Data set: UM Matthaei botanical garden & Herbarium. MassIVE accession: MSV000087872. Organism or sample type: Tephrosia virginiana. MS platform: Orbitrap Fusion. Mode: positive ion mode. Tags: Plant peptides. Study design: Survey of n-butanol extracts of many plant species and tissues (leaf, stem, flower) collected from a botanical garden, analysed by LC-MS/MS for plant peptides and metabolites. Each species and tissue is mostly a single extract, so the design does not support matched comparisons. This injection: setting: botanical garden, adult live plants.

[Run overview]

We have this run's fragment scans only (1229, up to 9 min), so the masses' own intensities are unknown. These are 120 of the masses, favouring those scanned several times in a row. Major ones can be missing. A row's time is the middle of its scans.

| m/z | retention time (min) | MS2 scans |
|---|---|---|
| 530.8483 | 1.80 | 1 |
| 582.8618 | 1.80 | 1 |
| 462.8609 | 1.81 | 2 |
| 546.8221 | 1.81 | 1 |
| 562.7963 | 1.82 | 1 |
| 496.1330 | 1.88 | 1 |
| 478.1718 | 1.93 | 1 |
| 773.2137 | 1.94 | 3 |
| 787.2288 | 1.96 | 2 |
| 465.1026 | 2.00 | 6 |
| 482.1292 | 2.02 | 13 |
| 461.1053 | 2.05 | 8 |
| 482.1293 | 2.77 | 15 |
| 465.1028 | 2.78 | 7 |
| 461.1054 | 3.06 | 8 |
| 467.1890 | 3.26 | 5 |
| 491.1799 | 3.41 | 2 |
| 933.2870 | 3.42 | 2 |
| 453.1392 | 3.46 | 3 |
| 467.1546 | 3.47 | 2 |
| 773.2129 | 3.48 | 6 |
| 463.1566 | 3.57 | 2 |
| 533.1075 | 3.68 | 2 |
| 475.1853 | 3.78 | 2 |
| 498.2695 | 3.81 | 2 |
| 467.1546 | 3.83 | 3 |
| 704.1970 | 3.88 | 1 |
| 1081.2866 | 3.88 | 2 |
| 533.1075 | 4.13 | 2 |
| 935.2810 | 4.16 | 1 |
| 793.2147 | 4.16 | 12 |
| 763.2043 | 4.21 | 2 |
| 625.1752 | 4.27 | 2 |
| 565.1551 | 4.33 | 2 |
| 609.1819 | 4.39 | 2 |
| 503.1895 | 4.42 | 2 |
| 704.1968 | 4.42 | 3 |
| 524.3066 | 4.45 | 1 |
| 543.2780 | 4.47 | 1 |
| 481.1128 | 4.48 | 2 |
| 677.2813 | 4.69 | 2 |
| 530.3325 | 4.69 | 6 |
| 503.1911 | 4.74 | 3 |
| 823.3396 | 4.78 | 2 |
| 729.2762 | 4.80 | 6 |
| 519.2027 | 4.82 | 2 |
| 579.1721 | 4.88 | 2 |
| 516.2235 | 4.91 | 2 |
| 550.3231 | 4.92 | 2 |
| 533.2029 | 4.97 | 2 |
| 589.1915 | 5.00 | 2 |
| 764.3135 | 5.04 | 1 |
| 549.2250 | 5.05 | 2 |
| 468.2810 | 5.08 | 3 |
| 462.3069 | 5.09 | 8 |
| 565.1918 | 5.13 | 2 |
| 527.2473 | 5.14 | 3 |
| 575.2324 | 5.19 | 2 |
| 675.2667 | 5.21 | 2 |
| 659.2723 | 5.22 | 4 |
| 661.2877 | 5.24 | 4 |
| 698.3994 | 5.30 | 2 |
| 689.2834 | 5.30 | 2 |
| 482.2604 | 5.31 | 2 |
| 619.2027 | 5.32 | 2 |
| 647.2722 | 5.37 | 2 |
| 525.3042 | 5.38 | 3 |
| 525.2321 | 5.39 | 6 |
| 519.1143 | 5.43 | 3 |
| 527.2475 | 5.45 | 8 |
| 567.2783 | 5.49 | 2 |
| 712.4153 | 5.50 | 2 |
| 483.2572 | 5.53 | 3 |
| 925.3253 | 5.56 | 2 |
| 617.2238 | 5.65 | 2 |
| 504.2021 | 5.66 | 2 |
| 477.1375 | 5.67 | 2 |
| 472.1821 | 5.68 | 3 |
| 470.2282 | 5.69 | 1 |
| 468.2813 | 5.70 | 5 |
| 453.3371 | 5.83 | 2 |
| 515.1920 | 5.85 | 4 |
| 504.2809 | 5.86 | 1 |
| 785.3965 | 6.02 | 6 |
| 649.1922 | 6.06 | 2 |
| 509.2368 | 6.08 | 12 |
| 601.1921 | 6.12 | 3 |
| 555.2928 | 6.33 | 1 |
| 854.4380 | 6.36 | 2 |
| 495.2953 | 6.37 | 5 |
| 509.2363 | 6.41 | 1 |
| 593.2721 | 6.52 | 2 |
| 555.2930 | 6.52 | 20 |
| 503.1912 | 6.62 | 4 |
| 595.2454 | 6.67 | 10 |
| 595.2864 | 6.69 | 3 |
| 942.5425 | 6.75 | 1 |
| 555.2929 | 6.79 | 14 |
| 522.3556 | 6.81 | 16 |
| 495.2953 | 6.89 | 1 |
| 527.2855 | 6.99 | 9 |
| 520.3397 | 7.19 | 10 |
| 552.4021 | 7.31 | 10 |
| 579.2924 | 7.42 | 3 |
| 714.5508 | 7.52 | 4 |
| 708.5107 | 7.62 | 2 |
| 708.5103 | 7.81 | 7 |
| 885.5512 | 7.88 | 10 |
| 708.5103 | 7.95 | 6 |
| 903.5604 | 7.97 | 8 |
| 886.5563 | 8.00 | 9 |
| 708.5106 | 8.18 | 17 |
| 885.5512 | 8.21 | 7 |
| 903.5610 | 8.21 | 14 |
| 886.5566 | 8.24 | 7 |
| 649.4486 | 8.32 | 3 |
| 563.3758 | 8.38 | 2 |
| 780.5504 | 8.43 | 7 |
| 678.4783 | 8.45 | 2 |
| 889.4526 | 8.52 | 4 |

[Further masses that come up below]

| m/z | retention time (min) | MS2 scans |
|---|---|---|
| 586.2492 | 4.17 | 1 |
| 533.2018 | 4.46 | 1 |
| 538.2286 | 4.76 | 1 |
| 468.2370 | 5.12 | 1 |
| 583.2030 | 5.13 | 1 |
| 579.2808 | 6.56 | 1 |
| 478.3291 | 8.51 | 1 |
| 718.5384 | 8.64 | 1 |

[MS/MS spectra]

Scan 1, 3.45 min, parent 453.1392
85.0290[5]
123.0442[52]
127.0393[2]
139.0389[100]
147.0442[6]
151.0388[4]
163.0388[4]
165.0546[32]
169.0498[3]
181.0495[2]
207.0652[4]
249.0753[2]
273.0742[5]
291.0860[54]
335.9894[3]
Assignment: Tentatively Catechin 7-O-glucopyranoside, OCC1OC(Oc2cc(O)c3c(c2)OC(c2ccc(O)c(O)c2)C(O)C3)C(O)C(O)C1O or a related isomer (C21H24O11, [M+H]+). (p = 0.53). Class: Flavonoids.
Annotated peaks: 85.0290 = C4H5O2+ | 123.0442 = C7H7O2+ | 139.0389 = C7H7O3+ | 147.0442 = C9H7O2+ | 151.0388 = C8H7O3+ | 163.0388 = C9H7O3+ | 165.0546 = C9H9O3+ | 207.0652 = C11H11O4+ | 291.0860 = C15H15O6+ (C6H10O5 lost)
Structure candidates for C21H24O11 [M+H]+, most likely first: Catechin 7-O-glucopyranoside, OCC1OC(Oc2cc(O)c3c(c2)OC(c2ccc(O)c(O)c2)C(O)C3)C(O)C(O)C1O, p=41% | Catechin-5-O-glucoside, OCC1OC(Oc2cc(O)cc3c2CC(O)C(c2ccc(O)c(O)c2)O3)C(O)C(O)C1O, p=17% | Catechin 4'-O-glucopyranoside, OCC1OC(Oc2ccc(C3Oc4cc(O)cc(O)c4CC3O)cc2O)C(O)C(O)C1O, p=7% | Catechin 3'-glucoside, OCC1OC(Oc2cc(C3Oc4cc(O)cc(O)c4CC3O)ccc2O)C(O)C(O)C1O, p=5% | something else, p=30%

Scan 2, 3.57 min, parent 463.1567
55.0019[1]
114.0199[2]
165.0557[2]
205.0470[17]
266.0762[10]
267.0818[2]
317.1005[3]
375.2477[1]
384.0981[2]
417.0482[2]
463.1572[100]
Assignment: [M+Na]+ of C21H28O10, probably COc1cc(C(O)C(CO)Oc2c(OC)cc(C(O)C(O)CO)cc2OC)ccc1O. (p = 0.71).
Annotated peaks: 165.0557 = C9H9O3+ | 205.0470 = C9H10NaO4+ | 266.0762 = C11H15NaO6+• | 317.1005 = C15H18NaO6+ (C6H10O4 lost) | 463.1572 = precursor
Structure candidates for C21H28O10 [M+Na]+, most likely first: COc1cc(C(O)C(CO)Oc2c(OC)cc(C(O)C(O)CO)cc2OC)ccc1O, p=71% | something else, p=29%

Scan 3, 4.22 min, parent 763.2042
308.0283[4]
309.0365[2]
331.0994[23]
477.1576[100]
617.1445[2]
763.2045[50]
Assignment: Tentative: Clitorin (C33H40O19, [M+Na]+), CC1OC(OCC2OC(Oc3c(-c4ccc(O)cc4)oc4cc(O)cc(O)c4c3=O)C(OC3OC(C)C(O)C(O)C3O)C(O)C2O)C(O)C(O)C1O, or a close isomer. Class: Phenylpropanoids and polyketides > Flavonoids.

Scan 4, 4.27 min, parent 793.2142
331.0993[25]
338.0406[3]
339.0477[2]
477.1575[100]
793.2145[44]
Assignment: Typhaneoside, COc1cc(-c2oc3cc(O)cc(O)c3c(=O)c2OC2OC(COC3OC(C)C(O)C(O)C3O)C(O)C(O)C2OC2OC(C)C(O)C(O)C2O)ccc1O or a close isomer (C34H42O20, [M+Na]+). (p = 1.00) Class: Flavonoids.

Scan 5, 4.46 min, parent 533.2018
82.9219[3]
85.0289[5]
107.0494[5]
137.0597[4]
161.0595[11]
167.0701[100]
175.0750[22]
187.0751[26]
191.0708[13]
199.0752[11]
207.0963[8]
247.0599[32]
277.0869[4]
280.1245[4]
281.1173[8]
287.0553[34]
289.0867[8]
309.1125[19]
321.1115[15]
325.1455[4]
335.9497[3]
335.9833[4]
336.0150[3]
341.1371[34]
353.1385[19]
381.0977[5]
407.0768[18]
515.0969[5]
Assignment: Tentatively COc1cc(C2Oc3c(OC)cc(C=CCO)cc3C2COC2OC(CO)C(O)C(O)C2O)cc(OC)c1O or a related isomer (C27H34O12, [M+H-H2O]+). (p = 0.51). Class: 2-arylbenzofuran flavonoids.
Annotated peaks: 85.0289 = C4H5O2+ | 107.0494 = C7H7O+ | 161.0595 = C10H9O2+ | 167.0701 = C9H11O3+ | 175.0750 = C11H11O2+ | 187.0751 = C12H11O2+ | 191.0708 = C11H11O3+ | 199.0752 = C13H11O2+ | 247.0599 = C13H11O5+ | 281.1173 = C18H17O3+ | 287.0553 = C15H11O6+ | 289.0867 = C19H13O3+ | 309.1125 = C19H17O4+ | 321.1115 = C20H17O4+ | 353.1385 = C21H21O5+ (C6H12O6 lost)

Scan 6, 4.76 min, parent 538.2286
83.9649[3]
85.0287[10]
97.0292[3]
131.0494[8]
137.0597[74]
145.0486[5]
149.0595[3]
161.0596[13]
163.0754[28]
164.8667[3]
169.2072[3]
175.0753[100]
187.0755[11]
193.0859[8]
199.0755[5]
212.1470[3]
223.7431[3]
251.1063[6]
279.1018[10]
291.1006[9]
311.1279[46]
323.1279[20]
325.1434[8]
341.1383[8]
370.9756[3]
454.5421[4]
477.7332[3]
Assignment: Tentatively COc1cc(C2Oc3c(OC)cc(C=CCO)cc3C2COC2OC(CO)C(O)C(O)C2O)ccc1O or a related isomer (C26H32O11, [M+NH4]+). (p = 0.52). Class: 2-arylbenzofuran flavonoids.
Annotated peaks: 85.0287 = C4H5O2+ | 131.0494 = C9H7O+ | 137.0597 = C8H9O2+ | 161.0596 = C10H9O2+ | 163.0754 = C10H11O2+ | 175.0753 = C11H11O2+ | 187.0755 = C12H11O2+ | 193.0859 = C11H13O3+ | 199.0755 = C13H11O2+ | 251.1063 = C17H15O2+ | 279.1018 = C18H15O3+ | 311.1279 = C19H19O4+ | 325.1434 = C20H21O4+ | 341.1383 = C20H21O5+ (C6H15NO6 lost)

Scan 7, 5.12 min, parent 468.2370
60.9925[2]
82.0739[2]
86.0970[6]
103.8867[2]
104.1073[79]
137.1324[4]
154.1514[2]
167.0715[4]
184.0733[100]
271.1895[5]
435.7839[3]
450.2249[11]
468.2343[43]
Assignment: A weak lead: LPC 12:2;O2, C20H38NO9P, [M+H]+. (p = 0.56).
Annotated peaks: 86.0970 = C5H12N+ | 104.1073 = C5H14NO+ | 184.0733 = C5H15NO4P+ | 450.2249 = C20H37NO8P+ (H2O lost) | 468.2343 = precursor

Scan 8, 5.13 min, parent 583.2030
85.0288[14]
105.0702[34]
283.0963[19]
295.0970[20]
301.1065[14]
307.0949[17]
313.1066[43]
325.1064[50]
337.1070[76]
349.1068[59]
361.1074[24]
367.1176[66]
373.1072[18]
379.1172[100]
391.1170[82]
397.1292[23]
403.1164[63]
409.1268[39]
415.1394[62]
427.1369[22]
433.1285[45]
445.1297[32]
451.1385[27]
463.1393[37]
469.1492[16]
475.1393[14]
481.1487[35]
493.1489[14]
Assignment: [M+H]+ of C27H34O14, probably O=C(CCc1ccccc1)c1c(O)c(C2OC(CO)C(O)C(O)C2O)c(O)c(C2OC(CO)C(O)C(O)C2O)c1O.

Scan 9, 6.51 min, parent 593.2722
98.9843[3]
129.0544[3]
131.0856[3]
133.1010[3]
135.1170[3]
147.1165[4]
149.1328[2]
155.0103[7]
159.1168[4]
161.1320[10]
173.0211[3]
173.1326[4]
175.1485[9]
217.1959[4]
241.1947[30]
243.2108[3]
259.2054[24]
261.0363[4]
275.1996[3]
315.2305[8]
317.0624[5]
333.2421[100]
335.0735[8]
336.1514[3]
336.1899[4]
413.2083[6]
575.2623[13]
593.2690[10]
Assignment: Likely the lipid LPI 18:4 (C27H45O12P, [M+H]+). (p = 0.83).
Annotated peaks: 147.1165 = C11H15+ | 155.0103 = C3H8O5P+ | 175.1485 = C13H19+ | 217.1959 = C16H25+ | 241.1947 = C18H25+ | 259.2054 = C18H27O+ | 333.2421 = C21H33O3+ | 335.0735 = C9H20O11P+ | 413.2083 = C21H34O6P+ (C6H12O6 lost) | 575.2623 = C27H44O11P+ (H2O lost) | 593.2690 = precursor

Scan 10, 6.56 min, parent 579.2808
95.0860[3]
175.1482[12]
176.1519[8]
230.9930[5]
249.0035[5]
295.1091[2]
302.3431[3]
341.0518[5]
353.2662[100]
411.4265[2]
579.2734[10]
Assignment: Likely the lipid SQMG 16:0 (C25H48O11S, [M+Na]+). (p = 0.85).
Annotated peaks: 175.1482 = C13H19+ | 341.0518 = C9H18NaO10S+ | 353.2662 = C19H38NaO4+

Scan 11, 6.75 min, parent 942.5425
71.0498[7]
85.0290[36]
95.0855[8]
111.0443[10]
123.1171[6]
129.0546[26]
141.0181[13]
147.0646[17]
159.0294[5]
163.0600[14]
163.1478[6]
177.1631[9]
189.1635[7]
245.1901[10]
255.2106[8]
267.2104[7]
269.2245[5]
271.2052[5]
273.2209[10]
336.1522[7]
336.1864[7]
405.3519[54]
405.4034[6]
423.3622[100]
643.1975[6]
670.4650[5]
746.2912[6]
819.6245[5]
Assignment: Tentatively CC1OC(OC2C(OC3C(OC4CCC5(C)C(CCC6(C)C5CC=C5C7CC(C)(C)CC(=O)C7(C)CCC56C)C4(C)C)OC(C(=O)O)C(O)C3O)OC(CO)C(O)C2O)C(O)C(O)C1O or a related isomer (C48H76O17, [M+NH4]+). (p = 0.52). Class: Organooxygen compounds.
Annotated peaks: 71.0498 = C4H7O+ | 85.0290 = C4H5O2+ | 95.0855 = C7H11+ | 111.0443 = C6H7O2+ | 123.1171 = C9H15+ | 129.0546 = C6H9O3+ | 141.0181 = C6H5O4+ | 159.0294 = C6H7O5+ | 163.0600 = C6H11O5+ | 163.1478 = C12H19+ | 189.1635 = C14H21+ | 245.1901 = C17H25O+ | 255.2106 = C19H27+ | 267.2104 = C20H27+ | 271.2052 = C19H27O+ | 273.2209 = C19H29O+ | 405.3519 = C30H45+ | 423.3622 = C30H47O+
Structure candidates for C48H76O17 [M+NH4]+, most likely first: CC1OC(OC2C(OC3C(OC4CCC5(C)C(CCC6(C)C5CC=C5C7CC(C)(C)CC(=O)C7(C)CCC56C)C4(C)C)OC(C(=O)O)C(O)C3O)OC(CO)C(O)C2O)C(O)C(O)C1O, p=18% | something else, p=82%

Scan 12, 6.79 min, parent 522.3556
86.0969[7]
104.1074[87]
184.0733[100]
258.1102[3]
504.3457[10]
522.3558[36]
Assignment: Level 3: LPC 18:1 | C26H52NO7P | [M+H]+.
Annotated peaks: 86.0969 = C5H12N+ | 104.1074 = C5H14NO+ | 184.0733 = C5H15NO4P+ | 504.3457 = C26H51NO6P+ (H2O lost) | 522.3558 = precursor

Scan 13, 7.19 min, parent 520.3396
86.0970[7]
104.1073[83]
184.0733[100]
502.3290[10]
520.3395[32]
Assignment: LPC 18:2, C26H50NO7P, [M+H]+; lysophosphatidylcholine by its class-specific fragments.
Annotated peaks: 86.0970 = C5H12N+ | 104.1073 = C5H14NO+ | 184.0733 = C5H15NO4P+ | 502.3290 = C26H49NO6P+ (H2O lost) | 520.3395 = precursor

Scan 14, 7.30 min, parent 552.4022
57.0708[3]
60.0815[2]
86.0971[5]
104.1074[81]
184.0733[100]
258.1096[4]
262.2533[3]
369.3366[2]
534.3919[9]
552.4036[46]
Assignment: Level 3: LPC 20:0 | C28H58NO7P | [M+H]+.
Annotated peaks: 86.0971 = C5H12N+ | 104.1074 = C5H14NO+ | 184.0733 = C5H15NO4P+ | 534.3919 = C28H57NO6P+ (H2O lost) | 552.4036 = precursor

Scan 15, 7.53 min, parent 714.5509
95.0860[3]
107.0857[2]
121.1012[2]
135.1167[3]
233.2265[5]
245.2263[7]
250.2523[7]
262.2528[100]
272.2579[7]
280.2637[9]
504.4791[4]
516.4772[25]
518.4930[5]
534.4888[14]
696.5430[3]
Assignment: A weak lead: HexCer 34:2;O3, C40H75NO9, [M+H]+. (p = 0.63).
Annotated peaks: 233.2265 = C17H29+ | 245.2263 = C18H29+ | 262.2528 = C18H32N+ | 272.2579 = C16H34NO2+ | 280.2637 = C18H34NO+ | 516.4772 = C34H62NO2+ (C6H14O7 lost) | 518.4930 = C34H64NO2+ (C6H12O7 lost) | 534.4888 = C34H64NO3+ (C6H12O6 lost)

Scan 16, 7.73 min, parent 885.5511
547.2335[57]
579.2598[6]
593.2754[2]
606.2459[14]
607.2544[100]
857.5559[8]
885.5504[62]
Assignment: Tentatively Pheophytin-b, C=Cc1c(C)c2cc3nc(c4c5[nH]c(cc6nc(cc1[nH]2)C(C=O)=C6CC)c(C)c5C(=O)C4C(=O)OC)C(CCC(=O)OCC=C(C)CCCC(C)CCCC(C)CCCC(C)C)C3C or a related isomer (C55H72N4O6, [M+H]+). (p = 0.67). Class: Tetrapyrroles and derivatives.
Annotated peaks: 547.2335 = C33H31N4O4+ | 579.2598 = C34H35N4O5+ | 607.2544 = C35H35N4O6+ | 857.5559 = C54H73N4O5+ (CO lost) | 885.5504 = precursor

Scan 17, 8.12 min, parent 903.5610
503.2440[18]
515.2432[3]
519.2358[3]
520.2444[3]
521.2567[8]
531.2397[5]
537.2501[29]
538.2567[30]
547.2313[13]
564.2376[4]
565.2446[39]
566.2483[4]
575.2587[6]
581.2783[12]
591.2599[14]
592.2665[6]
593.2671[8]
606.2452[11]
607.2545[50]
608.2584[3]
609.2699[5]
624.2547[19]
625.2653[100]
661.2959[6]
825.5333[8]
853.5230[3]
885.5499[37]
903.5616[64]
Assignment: Tentatively C=Cc1c(C)c2cc3nc(c4c5nc(cc6[nH]c(cc1[nH]2)c(C)c6CC)C(C)=C5C(=O)OC4(O)C(=O)OC)C(CCC(=O)OCC=C(C)CCCC(C)CCCC(C)CCCC(C)C)C3C or a related isomer (C55H74N4O7, [M+H]+). (p = 0.61). Class: Tetrapyrroles and derivatives.
Annotated peaks: 537.2501 = C32H33N4O4+ | 538.2567 = C29H36N3O7+ | 547.2313 = C30H33N3O7+• | 565.2446 = C33H33N4O5+ | 575.2587 = C36H35N2O5+ | 581.2783 = C34H37N4O5+ | 591.2599 = C35H35N4O5+ | 593.2671 = C36H37N2O6+ | 607.2545 = C35H35N4O6+ | 609.2699 = C35H37N4O6+ | 625.2653 = C35H37N4O7+ | 661.2959 = C40H41N2O7+ | 825.5333 = C53H69N4O4+ (C2H6O3 lost) | 903.5616 = precursor

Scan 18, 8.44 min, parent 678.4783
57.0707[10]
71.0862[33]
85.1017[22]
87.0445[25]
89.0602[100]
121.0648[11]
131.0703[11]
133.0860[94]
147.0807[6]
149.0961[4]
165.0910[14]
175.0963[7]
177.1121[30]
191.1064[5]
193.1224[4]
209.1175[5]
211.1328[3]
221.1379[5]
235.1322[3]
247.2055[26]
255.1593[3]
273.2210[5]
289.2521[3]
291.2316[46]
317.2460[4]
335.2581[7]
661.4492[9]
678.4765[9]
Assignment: Tentatively CCCCCCCCCc1ccc(OCCOCCOCCOCCOCCOCCOCCOCCOCCOCCO)cc1 or a related isomer (C35H64O11, [M+NH4]+). (p = 0.52). Class: Phenol ethers.
Annotated peaks: 57.0707 = C4H9+ | 71.0862 = C5H11+ | 85.1017 = C6H13+ | 87.0445 = C4H7O2+ | 89.0602 = C4H9O2+ | 121.0648 = C8H9O+ | 131.0703 = C6H11O3+ | 133.0860 = C6H13O3+ | 147.0807 = C10H11O+ | 165.0910 = C10H13O2+ | 175.0963 = C8H15O4+ | 177.1121 = C8H17O4+ | 191.1064 = C12H15O2+ | 209.1175 = C12H17O3+ | 221.1379 = C10H21O5+ | 247.2055 = C17H27O+ | 273.2210 = C19H29O+ | 291.2316 = C19H31O2+ | 335.2581 = C21H35O3+ | 678.4765 = precursor
Structure candidates for C35H64O11 [M+NH4]+, most likely first: CCCCCCCCCc1ccc(OCCOCCOCCOCCOCCOCCOCCOCCOCCOCCO)cc1, p=18% | CCCCCCC(C)(C)c1ccc(OCCOCCOCCOCCOCCOCCOCCOCCOCCOCCO)cc1, p=14% | CC(C)CC(C)CC(C)c1ccc(OCCOCCOCCOCCOCCOCCOCCOCCOCCOCCO)cc1, p=6% | something else, p=62%

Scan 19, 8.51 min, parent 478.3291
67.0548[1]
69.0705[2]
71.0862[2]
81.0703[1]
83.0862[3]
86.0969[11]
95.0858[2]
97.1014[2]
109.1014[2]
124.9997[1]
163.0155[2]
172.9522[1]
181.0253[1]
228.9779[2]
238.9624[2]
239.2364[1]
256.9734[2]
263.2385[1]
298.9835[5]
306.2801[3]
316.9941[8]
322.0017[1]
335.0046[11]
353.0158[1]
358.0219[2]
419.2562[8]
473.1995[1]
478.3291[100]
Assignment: Likely the lipid LPC 16:0 (C24H50NO7P, [M+H-H2O]+). (p = 0.76).
Annotated peaks: 67.0548 = C5H7+ | 69.0705 = C5H9+ | 71.0862 = C5H11+ | 81.0703 = C6H9+ | 83.0862 = C6H11+ | 86.0969 = C5H12N+ | 95.0858 = C7H11+ | 97.1014 = C7H13+ | 109.1014 = C8H13+ | 124.9997 = C2H6O4P+ | 163.0155 = C5H8O4P+ | 239.2364 = C16H31O+ | 263.2385 = C18H31O+ | 306.2801 = C20H36NO+ | 419.2562 = C21H40O6P+ (C3H9N lost) | 478.3291 = precursor

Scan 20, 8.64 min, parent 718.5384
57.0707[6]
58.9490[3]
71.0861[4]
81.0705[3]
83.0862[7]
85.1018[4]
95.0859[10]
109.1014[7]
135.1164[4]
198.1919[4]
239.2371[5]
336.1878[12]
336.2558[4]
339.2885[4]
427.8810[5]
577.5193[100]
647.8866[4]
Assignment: [M+H]+ of PE 34:1, C39H76NO8P (rule-based lipid annotation).
Annotated peaks: 57.0707 = C4H9+ | 83.0862 = C6H11+ | 85.1018 = C6H13+ | 95.0859 = C7H11+ | 109.1014 = C8H13+ | 239.2371 = C16H31O+ | 577.5193 = C37H69O4+ (C2H8NO4P lost)

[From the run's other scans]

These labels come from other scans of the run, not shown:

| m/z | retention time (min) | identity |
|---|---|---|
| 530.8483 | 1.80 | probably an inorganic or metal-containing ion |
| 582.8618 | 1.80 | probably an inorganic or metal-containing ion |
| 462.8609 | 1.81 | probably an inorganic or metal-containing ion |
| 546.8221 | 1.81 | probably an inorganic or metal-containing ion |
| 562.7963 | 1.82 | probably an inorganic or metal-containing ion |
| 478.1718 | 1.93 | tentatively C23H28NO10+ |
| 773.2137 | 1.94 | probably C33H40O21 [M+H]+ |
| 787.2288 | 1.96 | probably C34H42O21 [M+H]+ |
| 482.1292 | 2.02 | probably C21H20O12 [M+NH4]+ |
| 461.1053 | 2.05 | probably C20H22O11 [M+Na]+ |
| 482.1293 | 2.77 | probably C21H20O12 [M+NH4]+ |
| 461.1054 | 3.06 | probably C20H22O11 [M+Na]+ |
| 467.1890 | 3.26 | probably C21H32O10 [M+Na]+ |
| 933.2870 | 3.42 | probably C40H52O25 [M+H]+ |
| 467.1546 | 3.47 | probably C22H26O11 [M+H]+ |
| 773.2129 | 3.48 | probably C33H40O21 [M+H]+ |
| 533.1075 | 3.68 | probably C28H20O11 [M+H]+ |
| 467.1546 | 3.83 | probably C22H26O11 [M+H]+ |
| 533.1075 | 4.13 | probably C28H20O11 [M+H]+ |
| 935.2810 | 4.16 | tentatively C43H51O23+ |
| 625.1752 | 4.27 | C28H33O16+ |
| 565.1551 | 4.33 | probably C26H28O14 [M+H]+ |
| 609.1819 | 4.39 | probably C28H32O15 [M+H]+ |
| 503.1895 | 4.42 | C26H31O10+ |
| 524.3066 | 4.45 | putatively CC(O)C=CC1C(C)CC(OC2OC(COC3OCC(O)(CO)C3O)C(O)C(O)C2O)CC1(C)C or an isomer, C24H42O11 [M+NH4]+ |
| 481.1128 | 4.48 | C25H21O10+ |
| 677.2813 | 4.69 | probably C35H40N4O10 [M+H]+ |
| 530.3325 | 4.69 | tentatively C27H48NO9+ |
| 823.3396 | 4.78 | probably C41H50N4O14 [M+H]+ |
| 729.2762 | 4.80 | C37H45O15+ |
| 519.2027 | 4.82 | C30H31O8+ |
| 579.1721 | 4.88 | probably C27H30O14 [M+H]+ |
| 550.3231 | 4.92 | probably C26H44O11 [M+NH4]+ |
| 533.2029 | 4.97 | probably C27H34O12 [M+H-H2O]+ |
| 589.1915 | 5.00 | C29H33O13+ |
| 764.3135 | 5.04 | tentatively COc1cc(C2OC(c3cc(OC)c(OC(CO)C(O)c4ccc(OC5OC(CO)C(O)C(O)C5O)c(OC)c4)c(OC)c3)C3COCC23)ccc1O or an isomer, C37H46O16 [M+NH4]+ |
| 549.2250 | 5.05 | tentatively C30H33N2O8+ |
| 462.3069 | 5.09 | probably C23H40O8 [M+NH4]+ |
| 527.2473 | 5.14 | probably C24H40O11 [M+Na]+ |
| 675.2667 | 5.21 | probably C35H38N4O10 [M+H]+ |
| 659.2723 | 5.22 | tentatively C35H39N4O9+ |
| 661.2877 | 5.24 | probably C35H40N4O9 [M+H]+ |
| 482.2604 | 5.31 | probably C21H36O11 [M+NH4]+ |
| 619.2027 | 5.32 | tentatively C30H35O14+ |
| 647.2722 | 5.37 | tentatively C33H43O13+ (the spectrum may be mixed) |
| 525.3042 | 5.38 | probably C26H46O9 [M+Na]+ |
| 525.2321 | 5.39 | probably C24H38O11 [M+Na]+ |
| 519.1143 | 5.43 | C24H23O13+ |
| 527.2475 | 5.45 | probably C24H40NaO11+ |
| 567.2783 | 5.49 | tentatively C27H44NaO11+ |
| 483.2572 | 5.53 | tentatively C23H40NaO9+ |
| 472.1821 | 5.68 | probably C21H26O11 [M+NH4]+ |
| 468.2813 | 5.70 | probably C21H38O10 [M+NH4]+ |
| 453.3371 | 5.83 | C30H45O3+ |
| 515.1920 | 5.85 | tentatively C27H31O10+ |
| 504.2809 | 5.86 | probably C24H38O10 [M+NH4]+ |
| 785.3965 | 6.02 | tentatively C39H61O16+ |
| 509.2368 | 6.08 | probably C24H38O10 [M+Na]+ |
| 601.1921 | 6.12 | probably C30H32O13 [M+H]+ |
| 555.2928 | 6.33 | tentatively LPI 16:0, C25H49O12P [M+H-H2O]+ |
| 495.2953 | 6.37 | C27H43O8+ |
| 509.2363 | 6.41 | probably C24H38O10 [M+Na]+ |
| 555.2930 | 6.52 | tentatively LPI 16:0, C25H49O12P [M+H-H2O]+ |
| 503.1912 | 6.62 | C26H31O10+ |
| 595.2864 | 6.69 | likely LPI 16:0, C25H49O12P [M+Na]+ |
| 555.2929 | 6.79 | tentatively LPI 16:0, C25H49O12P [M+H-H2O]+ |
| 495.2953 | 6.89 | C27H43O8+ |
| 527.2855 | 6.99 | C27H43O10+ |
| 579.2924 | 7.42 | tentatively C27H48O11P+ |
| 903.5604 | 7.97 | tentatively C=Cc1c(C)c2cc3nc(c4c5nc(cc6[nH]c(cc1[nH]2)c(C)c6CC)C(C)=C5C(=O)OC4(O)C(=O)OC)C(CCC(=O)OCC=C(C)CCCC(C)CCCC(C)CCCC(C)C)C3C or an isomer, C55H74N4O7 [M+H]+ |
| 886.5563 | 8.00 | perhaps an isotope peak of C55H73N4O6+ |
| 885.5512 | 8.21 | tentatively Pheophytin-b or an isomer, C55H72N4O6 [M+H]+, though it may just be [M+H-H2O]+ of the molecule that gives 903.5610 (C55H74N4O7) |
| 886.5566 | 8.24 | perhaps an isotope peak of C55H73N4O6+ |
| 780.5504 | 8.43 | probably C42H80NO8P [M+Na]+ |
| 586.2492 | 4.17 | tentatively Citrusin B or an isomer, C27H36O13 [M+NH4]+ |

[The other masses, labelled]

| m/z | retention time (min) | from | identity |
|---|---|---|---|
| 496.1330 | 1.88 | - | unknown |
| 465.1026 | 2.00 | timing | probably [M+H]+ of the molecule that gives 482.1292 (C21H20O12) |
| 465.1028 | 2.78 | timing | probably [M+H]+ of the molecule that gives 482.1293 (C21H20O12) |
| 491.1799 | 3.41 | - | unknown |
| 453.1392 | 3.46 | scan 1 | tentatively Catechin 7-O-glucopyranoside or an isomer, C21H24O11 [M+H]+ |
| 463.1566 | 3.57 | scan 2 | likely COc1cc(C(O)C(CO)Oc2c(OC)cc(C(O)C(O)CO)cc2OC)ccc1O, C21H28O10 [M+Na]+ |
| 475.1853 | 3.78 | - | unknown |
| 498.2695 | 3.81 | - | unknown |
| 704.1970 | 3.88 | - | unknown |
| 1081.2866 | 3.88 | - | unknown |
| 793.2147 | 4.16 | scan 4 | Typhaneoside or an isomer, C34H42O20 [M+Na]+ |
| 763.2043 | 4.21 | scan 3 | tentatively Clitorin or an isomer, C33H40O19 [M+Na]+ |
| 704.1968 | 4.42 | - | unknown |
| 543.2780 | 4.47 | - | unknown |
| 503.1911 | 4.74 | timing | probably [M+H-H2O]+ of the molecule that gives 538.2286 (C26H32O11) |
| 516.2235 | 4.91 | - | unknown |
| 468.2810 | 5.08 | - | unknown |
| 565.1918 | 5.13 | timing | probably [M+H-H2O]+ of the molecule that gives 583.2030 (C27H34O14) |
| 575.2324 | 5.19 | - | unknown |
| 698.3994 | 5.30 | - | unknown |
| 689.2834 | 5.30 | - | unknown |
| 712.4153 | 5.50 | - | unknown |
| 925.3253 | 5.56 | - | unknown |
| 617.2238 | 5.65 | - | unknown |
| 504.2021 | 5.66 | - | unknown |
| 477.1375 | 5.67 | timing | probably [M+Na]+ of the molecule that gives 472.1821 (C21H26O11) |
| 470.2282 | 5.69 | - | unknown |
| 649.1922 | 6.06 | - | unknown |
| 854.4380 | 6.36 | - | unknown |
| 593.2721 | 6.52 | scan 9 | likely LPI 18:4, C27H45O12P [M+H]+ |
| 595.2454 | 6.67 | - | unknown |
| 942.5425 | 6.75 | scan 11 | tentatively CC1OC(OC2C(OC3C(OC4CCC5(C)C(CCC6(C)C5CC=C5C7CC(C)(C)CC(=O)C7(C)CCC56C)C4(C)C)OC(C(=O)O)C(O)C3O)OC(CO)C(O)C2O)C(O)C(O)C1O or an isomer, C48H76O17 [M+NH4]+ |
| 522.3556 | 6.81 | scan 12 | LPC 18:1, C26H52NO7P [M+H]+ |
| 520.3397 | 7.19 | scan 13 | LPC 18:2, C26H50NO7P [M+H]+ |
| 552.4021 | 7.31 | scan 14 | LPC 20:0, C28H58NO7P [M+H]+ |
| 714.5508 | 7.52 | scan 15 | tentatively HexCer 34:2;O3, C40H75NO9 [M+H]+ |
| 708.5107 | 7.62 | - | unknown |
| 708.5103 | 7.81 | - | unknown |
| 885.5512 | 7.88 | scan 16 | tentatively Pheophytin-b or an isomer, C55H72N4O6 [M+H]+ |
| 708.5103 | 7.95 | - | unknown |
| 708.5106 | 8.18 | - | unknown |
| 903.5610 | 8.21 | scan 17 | tentatively C=Cc1c(C)c2cc3nc(c4c5nc(cc6[nH]c(cc1[nH]2)c(C)c6CC)C(C)=C5C(=O)OC4(O)C(=O)OC)C(CCC(=O)OCC=C(C)CCCC(C)CCCC(C)CCCC(C)C)C3C or an isomer, C55H74N4O7 [M+H]+ |
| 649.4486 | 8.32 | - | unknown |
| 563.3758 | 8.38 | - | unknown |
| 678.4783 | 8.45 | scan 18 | tentatively CCCCCCCCCc1ccc(OCCOCCOCCOCCOCCOCCOCCOCCOCCOCCO)cc1 or an isomer, C35H64O11 [M+NH4]+, usually a lab contaminant |
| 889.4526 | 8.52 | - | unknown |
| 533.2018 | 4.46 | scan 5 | tentatively COc1cc(C2Oc3c(OC)cc(C=CCO)cc3C2COC2OC(CO)C(O)C(O)C2O)cc(OC)c1O or an isomer, C27H34O12 [M+H-H2O]+ |
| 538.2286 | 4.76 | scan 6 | tentatively COc1cc(C2Oc3c(OC)cc(C=CCO)cc3C2COC2OC(CO)C(O)C(O)C2O)ccc1O or an isomer, C26H32O11 [M+NH4]+ |
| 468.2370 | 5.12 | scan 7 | tentatively LPC 12:2;O2, C20H38NO9P [M+H]+ |
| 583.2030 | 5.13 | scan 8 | likely O=C(CCc1ccccc1)c1c(O)c(C2OC(CO)C(O)C(O)C2O)c(O)c(C2OC(CO)C(O)C(O)C2O)c1O, C27H34O14 [M+H]+ |
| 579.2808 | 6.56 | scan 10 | likely SQMG 16:0, C25H48O11S [M+Na]+ |
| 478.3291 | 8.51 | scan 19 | likely LPC 16:0, C24H50NO7P [M+H-H2O]+ |
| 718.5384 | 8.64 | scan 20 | PE 34:1, C39H76NO8P [M+H]+ |

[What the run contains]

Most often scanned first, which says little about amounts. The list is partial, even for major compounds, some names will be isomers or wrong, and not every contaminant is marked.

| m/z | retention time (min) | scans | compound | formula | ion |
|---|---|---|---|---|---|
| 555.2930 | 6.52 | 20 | tentatively LPI 16:0 | C25H49O12P | [M+H-H2O]+ |
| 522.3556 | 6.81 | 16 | LPC 18:1 | C26H52NO7P | [M+H]+ |
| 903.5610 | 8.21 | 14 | tentatively C=Cc1c(C)c2cc3nc(c4c5nc(cc6[nH]c(cc1[nH]2)c(C)c6CC)C(C)=C5C(=O)OC4(O)C(=O)OC)C(CCC(=O)OCC=C(C)CCCC(C)CCCC(C)CCCC(C)C)C3C or an isomer | C55H74N4O7 | [M+H]+ |
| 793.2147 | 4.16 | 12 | Typhaneoside or an isomer | C34H42O20 | [M+Na]+ |
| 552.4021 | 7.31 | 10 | LPC 20:0 | C28H58NO7P | [M+H]+ |
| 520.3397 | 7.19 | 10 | LPC 18:2 | C26H50NO7P | [M+H]+ |
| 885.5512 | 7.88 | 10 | tentatively Pheophytin-b or an isomer | C55H72N4O6 | [M+H]+ |
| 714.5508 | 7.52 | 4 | tentatively HexCer 34:2;O3 | C40H75NO9 | [M+H]+ |
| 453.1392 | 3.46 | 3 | tentatively Catechin 7-O-glucopyranoside or an isomer | C21H24O11 | [M+H]+ |
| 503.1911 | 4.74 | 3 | tentatively COc1cc(C2Oc3c(OC)cc(C=CCO)cc3C2COC2OC(CO)C(O)C(O)C2O)ccc1O or an isomer | C26H32O11 | probably [M+H-H2O]+ |
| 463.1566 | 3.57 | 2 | likely COc1cc(C(O)C(CO)Oc2c(OC)cc(C(O)C(O)CO)cc2OC)ccc1O | C21H28O10 | [M+Na]+ |
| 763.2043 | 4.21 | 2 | tentatively Clitorin or an isomer | C33H40O19 | [M+Na]+ |
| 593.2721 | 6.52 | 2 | likely LPI 18:4 | C27H45O12P | [M+H]+ |
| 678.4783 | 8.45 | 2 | tentatively CCCCCCCCCc1ccc(OCCOCCOCCOCCOCCOCCOCCOCCOCCOCCO)cc1 or an isomer, usually a lab contaminant | C35H64O11 | [M+NH4]+ |
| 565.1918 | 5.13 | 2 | likely O=C(CCc1ccccc1)c1c(O)c(C2OC(CO)C(O)C(O)C2O)c(O)c(C2OC(CO)C(O)C(O)C2O)c1O | C27H34O14 | probably [M+H-H2O]+ |
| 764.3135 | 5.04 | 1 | tentatively COc1cc(C2OC(c3cc(OC)c(OC(CO)C(O)c4ccc(OC5OC(CO)C(O)C(O)C5O)c(OC)c4)c(OC)c3)C3COCC23)ccc1O or an isomer | C37H46O16 | [M+NH4]+ |
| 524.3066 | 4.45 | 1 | putatively CC(O)C=CC1C(C)CC(OC2OC(COC3OCC(O)(CO)C3O)C(O)C(O)C2O)CC1(C)C or an isomer | C24H42O11 | [M+NH4]+ |
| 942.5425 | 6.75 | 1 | tentatively CC1OC(OC2C(OC3C(OC4CCC5(C)C(CCC6(C)C5CC=C5C7CC(C)(C)CC(=O)C7(C)CCC56C)C4(C)C)OC(C(=O)O)C(O)C3O)OC(CO)C(O)C2O)C(O)C(O)C1O or an isomer | C48H76O17 | [M+NH4]+ |
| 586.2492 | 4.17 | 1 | tentatively Citrusin B or an isomer | C27H36O13 | [M+NH4]+ |
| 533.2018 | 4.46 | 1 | tentatively COc1cc(C2Oc3c(OC)cc(C=CCO)cc3C2COC2OC(CO)C(O)C(O)C2O)cc(OC)c1O or an isomer | C27H34O12 | [M+H-H2O]+ |
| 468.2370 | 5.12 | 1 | tentatively LPC 12:2;O2 | C20H38NO9P | [M+H]+ |
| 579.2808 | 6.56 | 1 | likely SQMG 16:0 | C25H48O11S | [M+Na]+ |
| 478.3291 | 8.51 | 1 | likely LPC 16:0 | C24H50NO7P | [M+H-H2O]+ |
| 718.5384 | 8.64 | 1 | PE 34:1 | C39H76NO8P | [M+H]+ |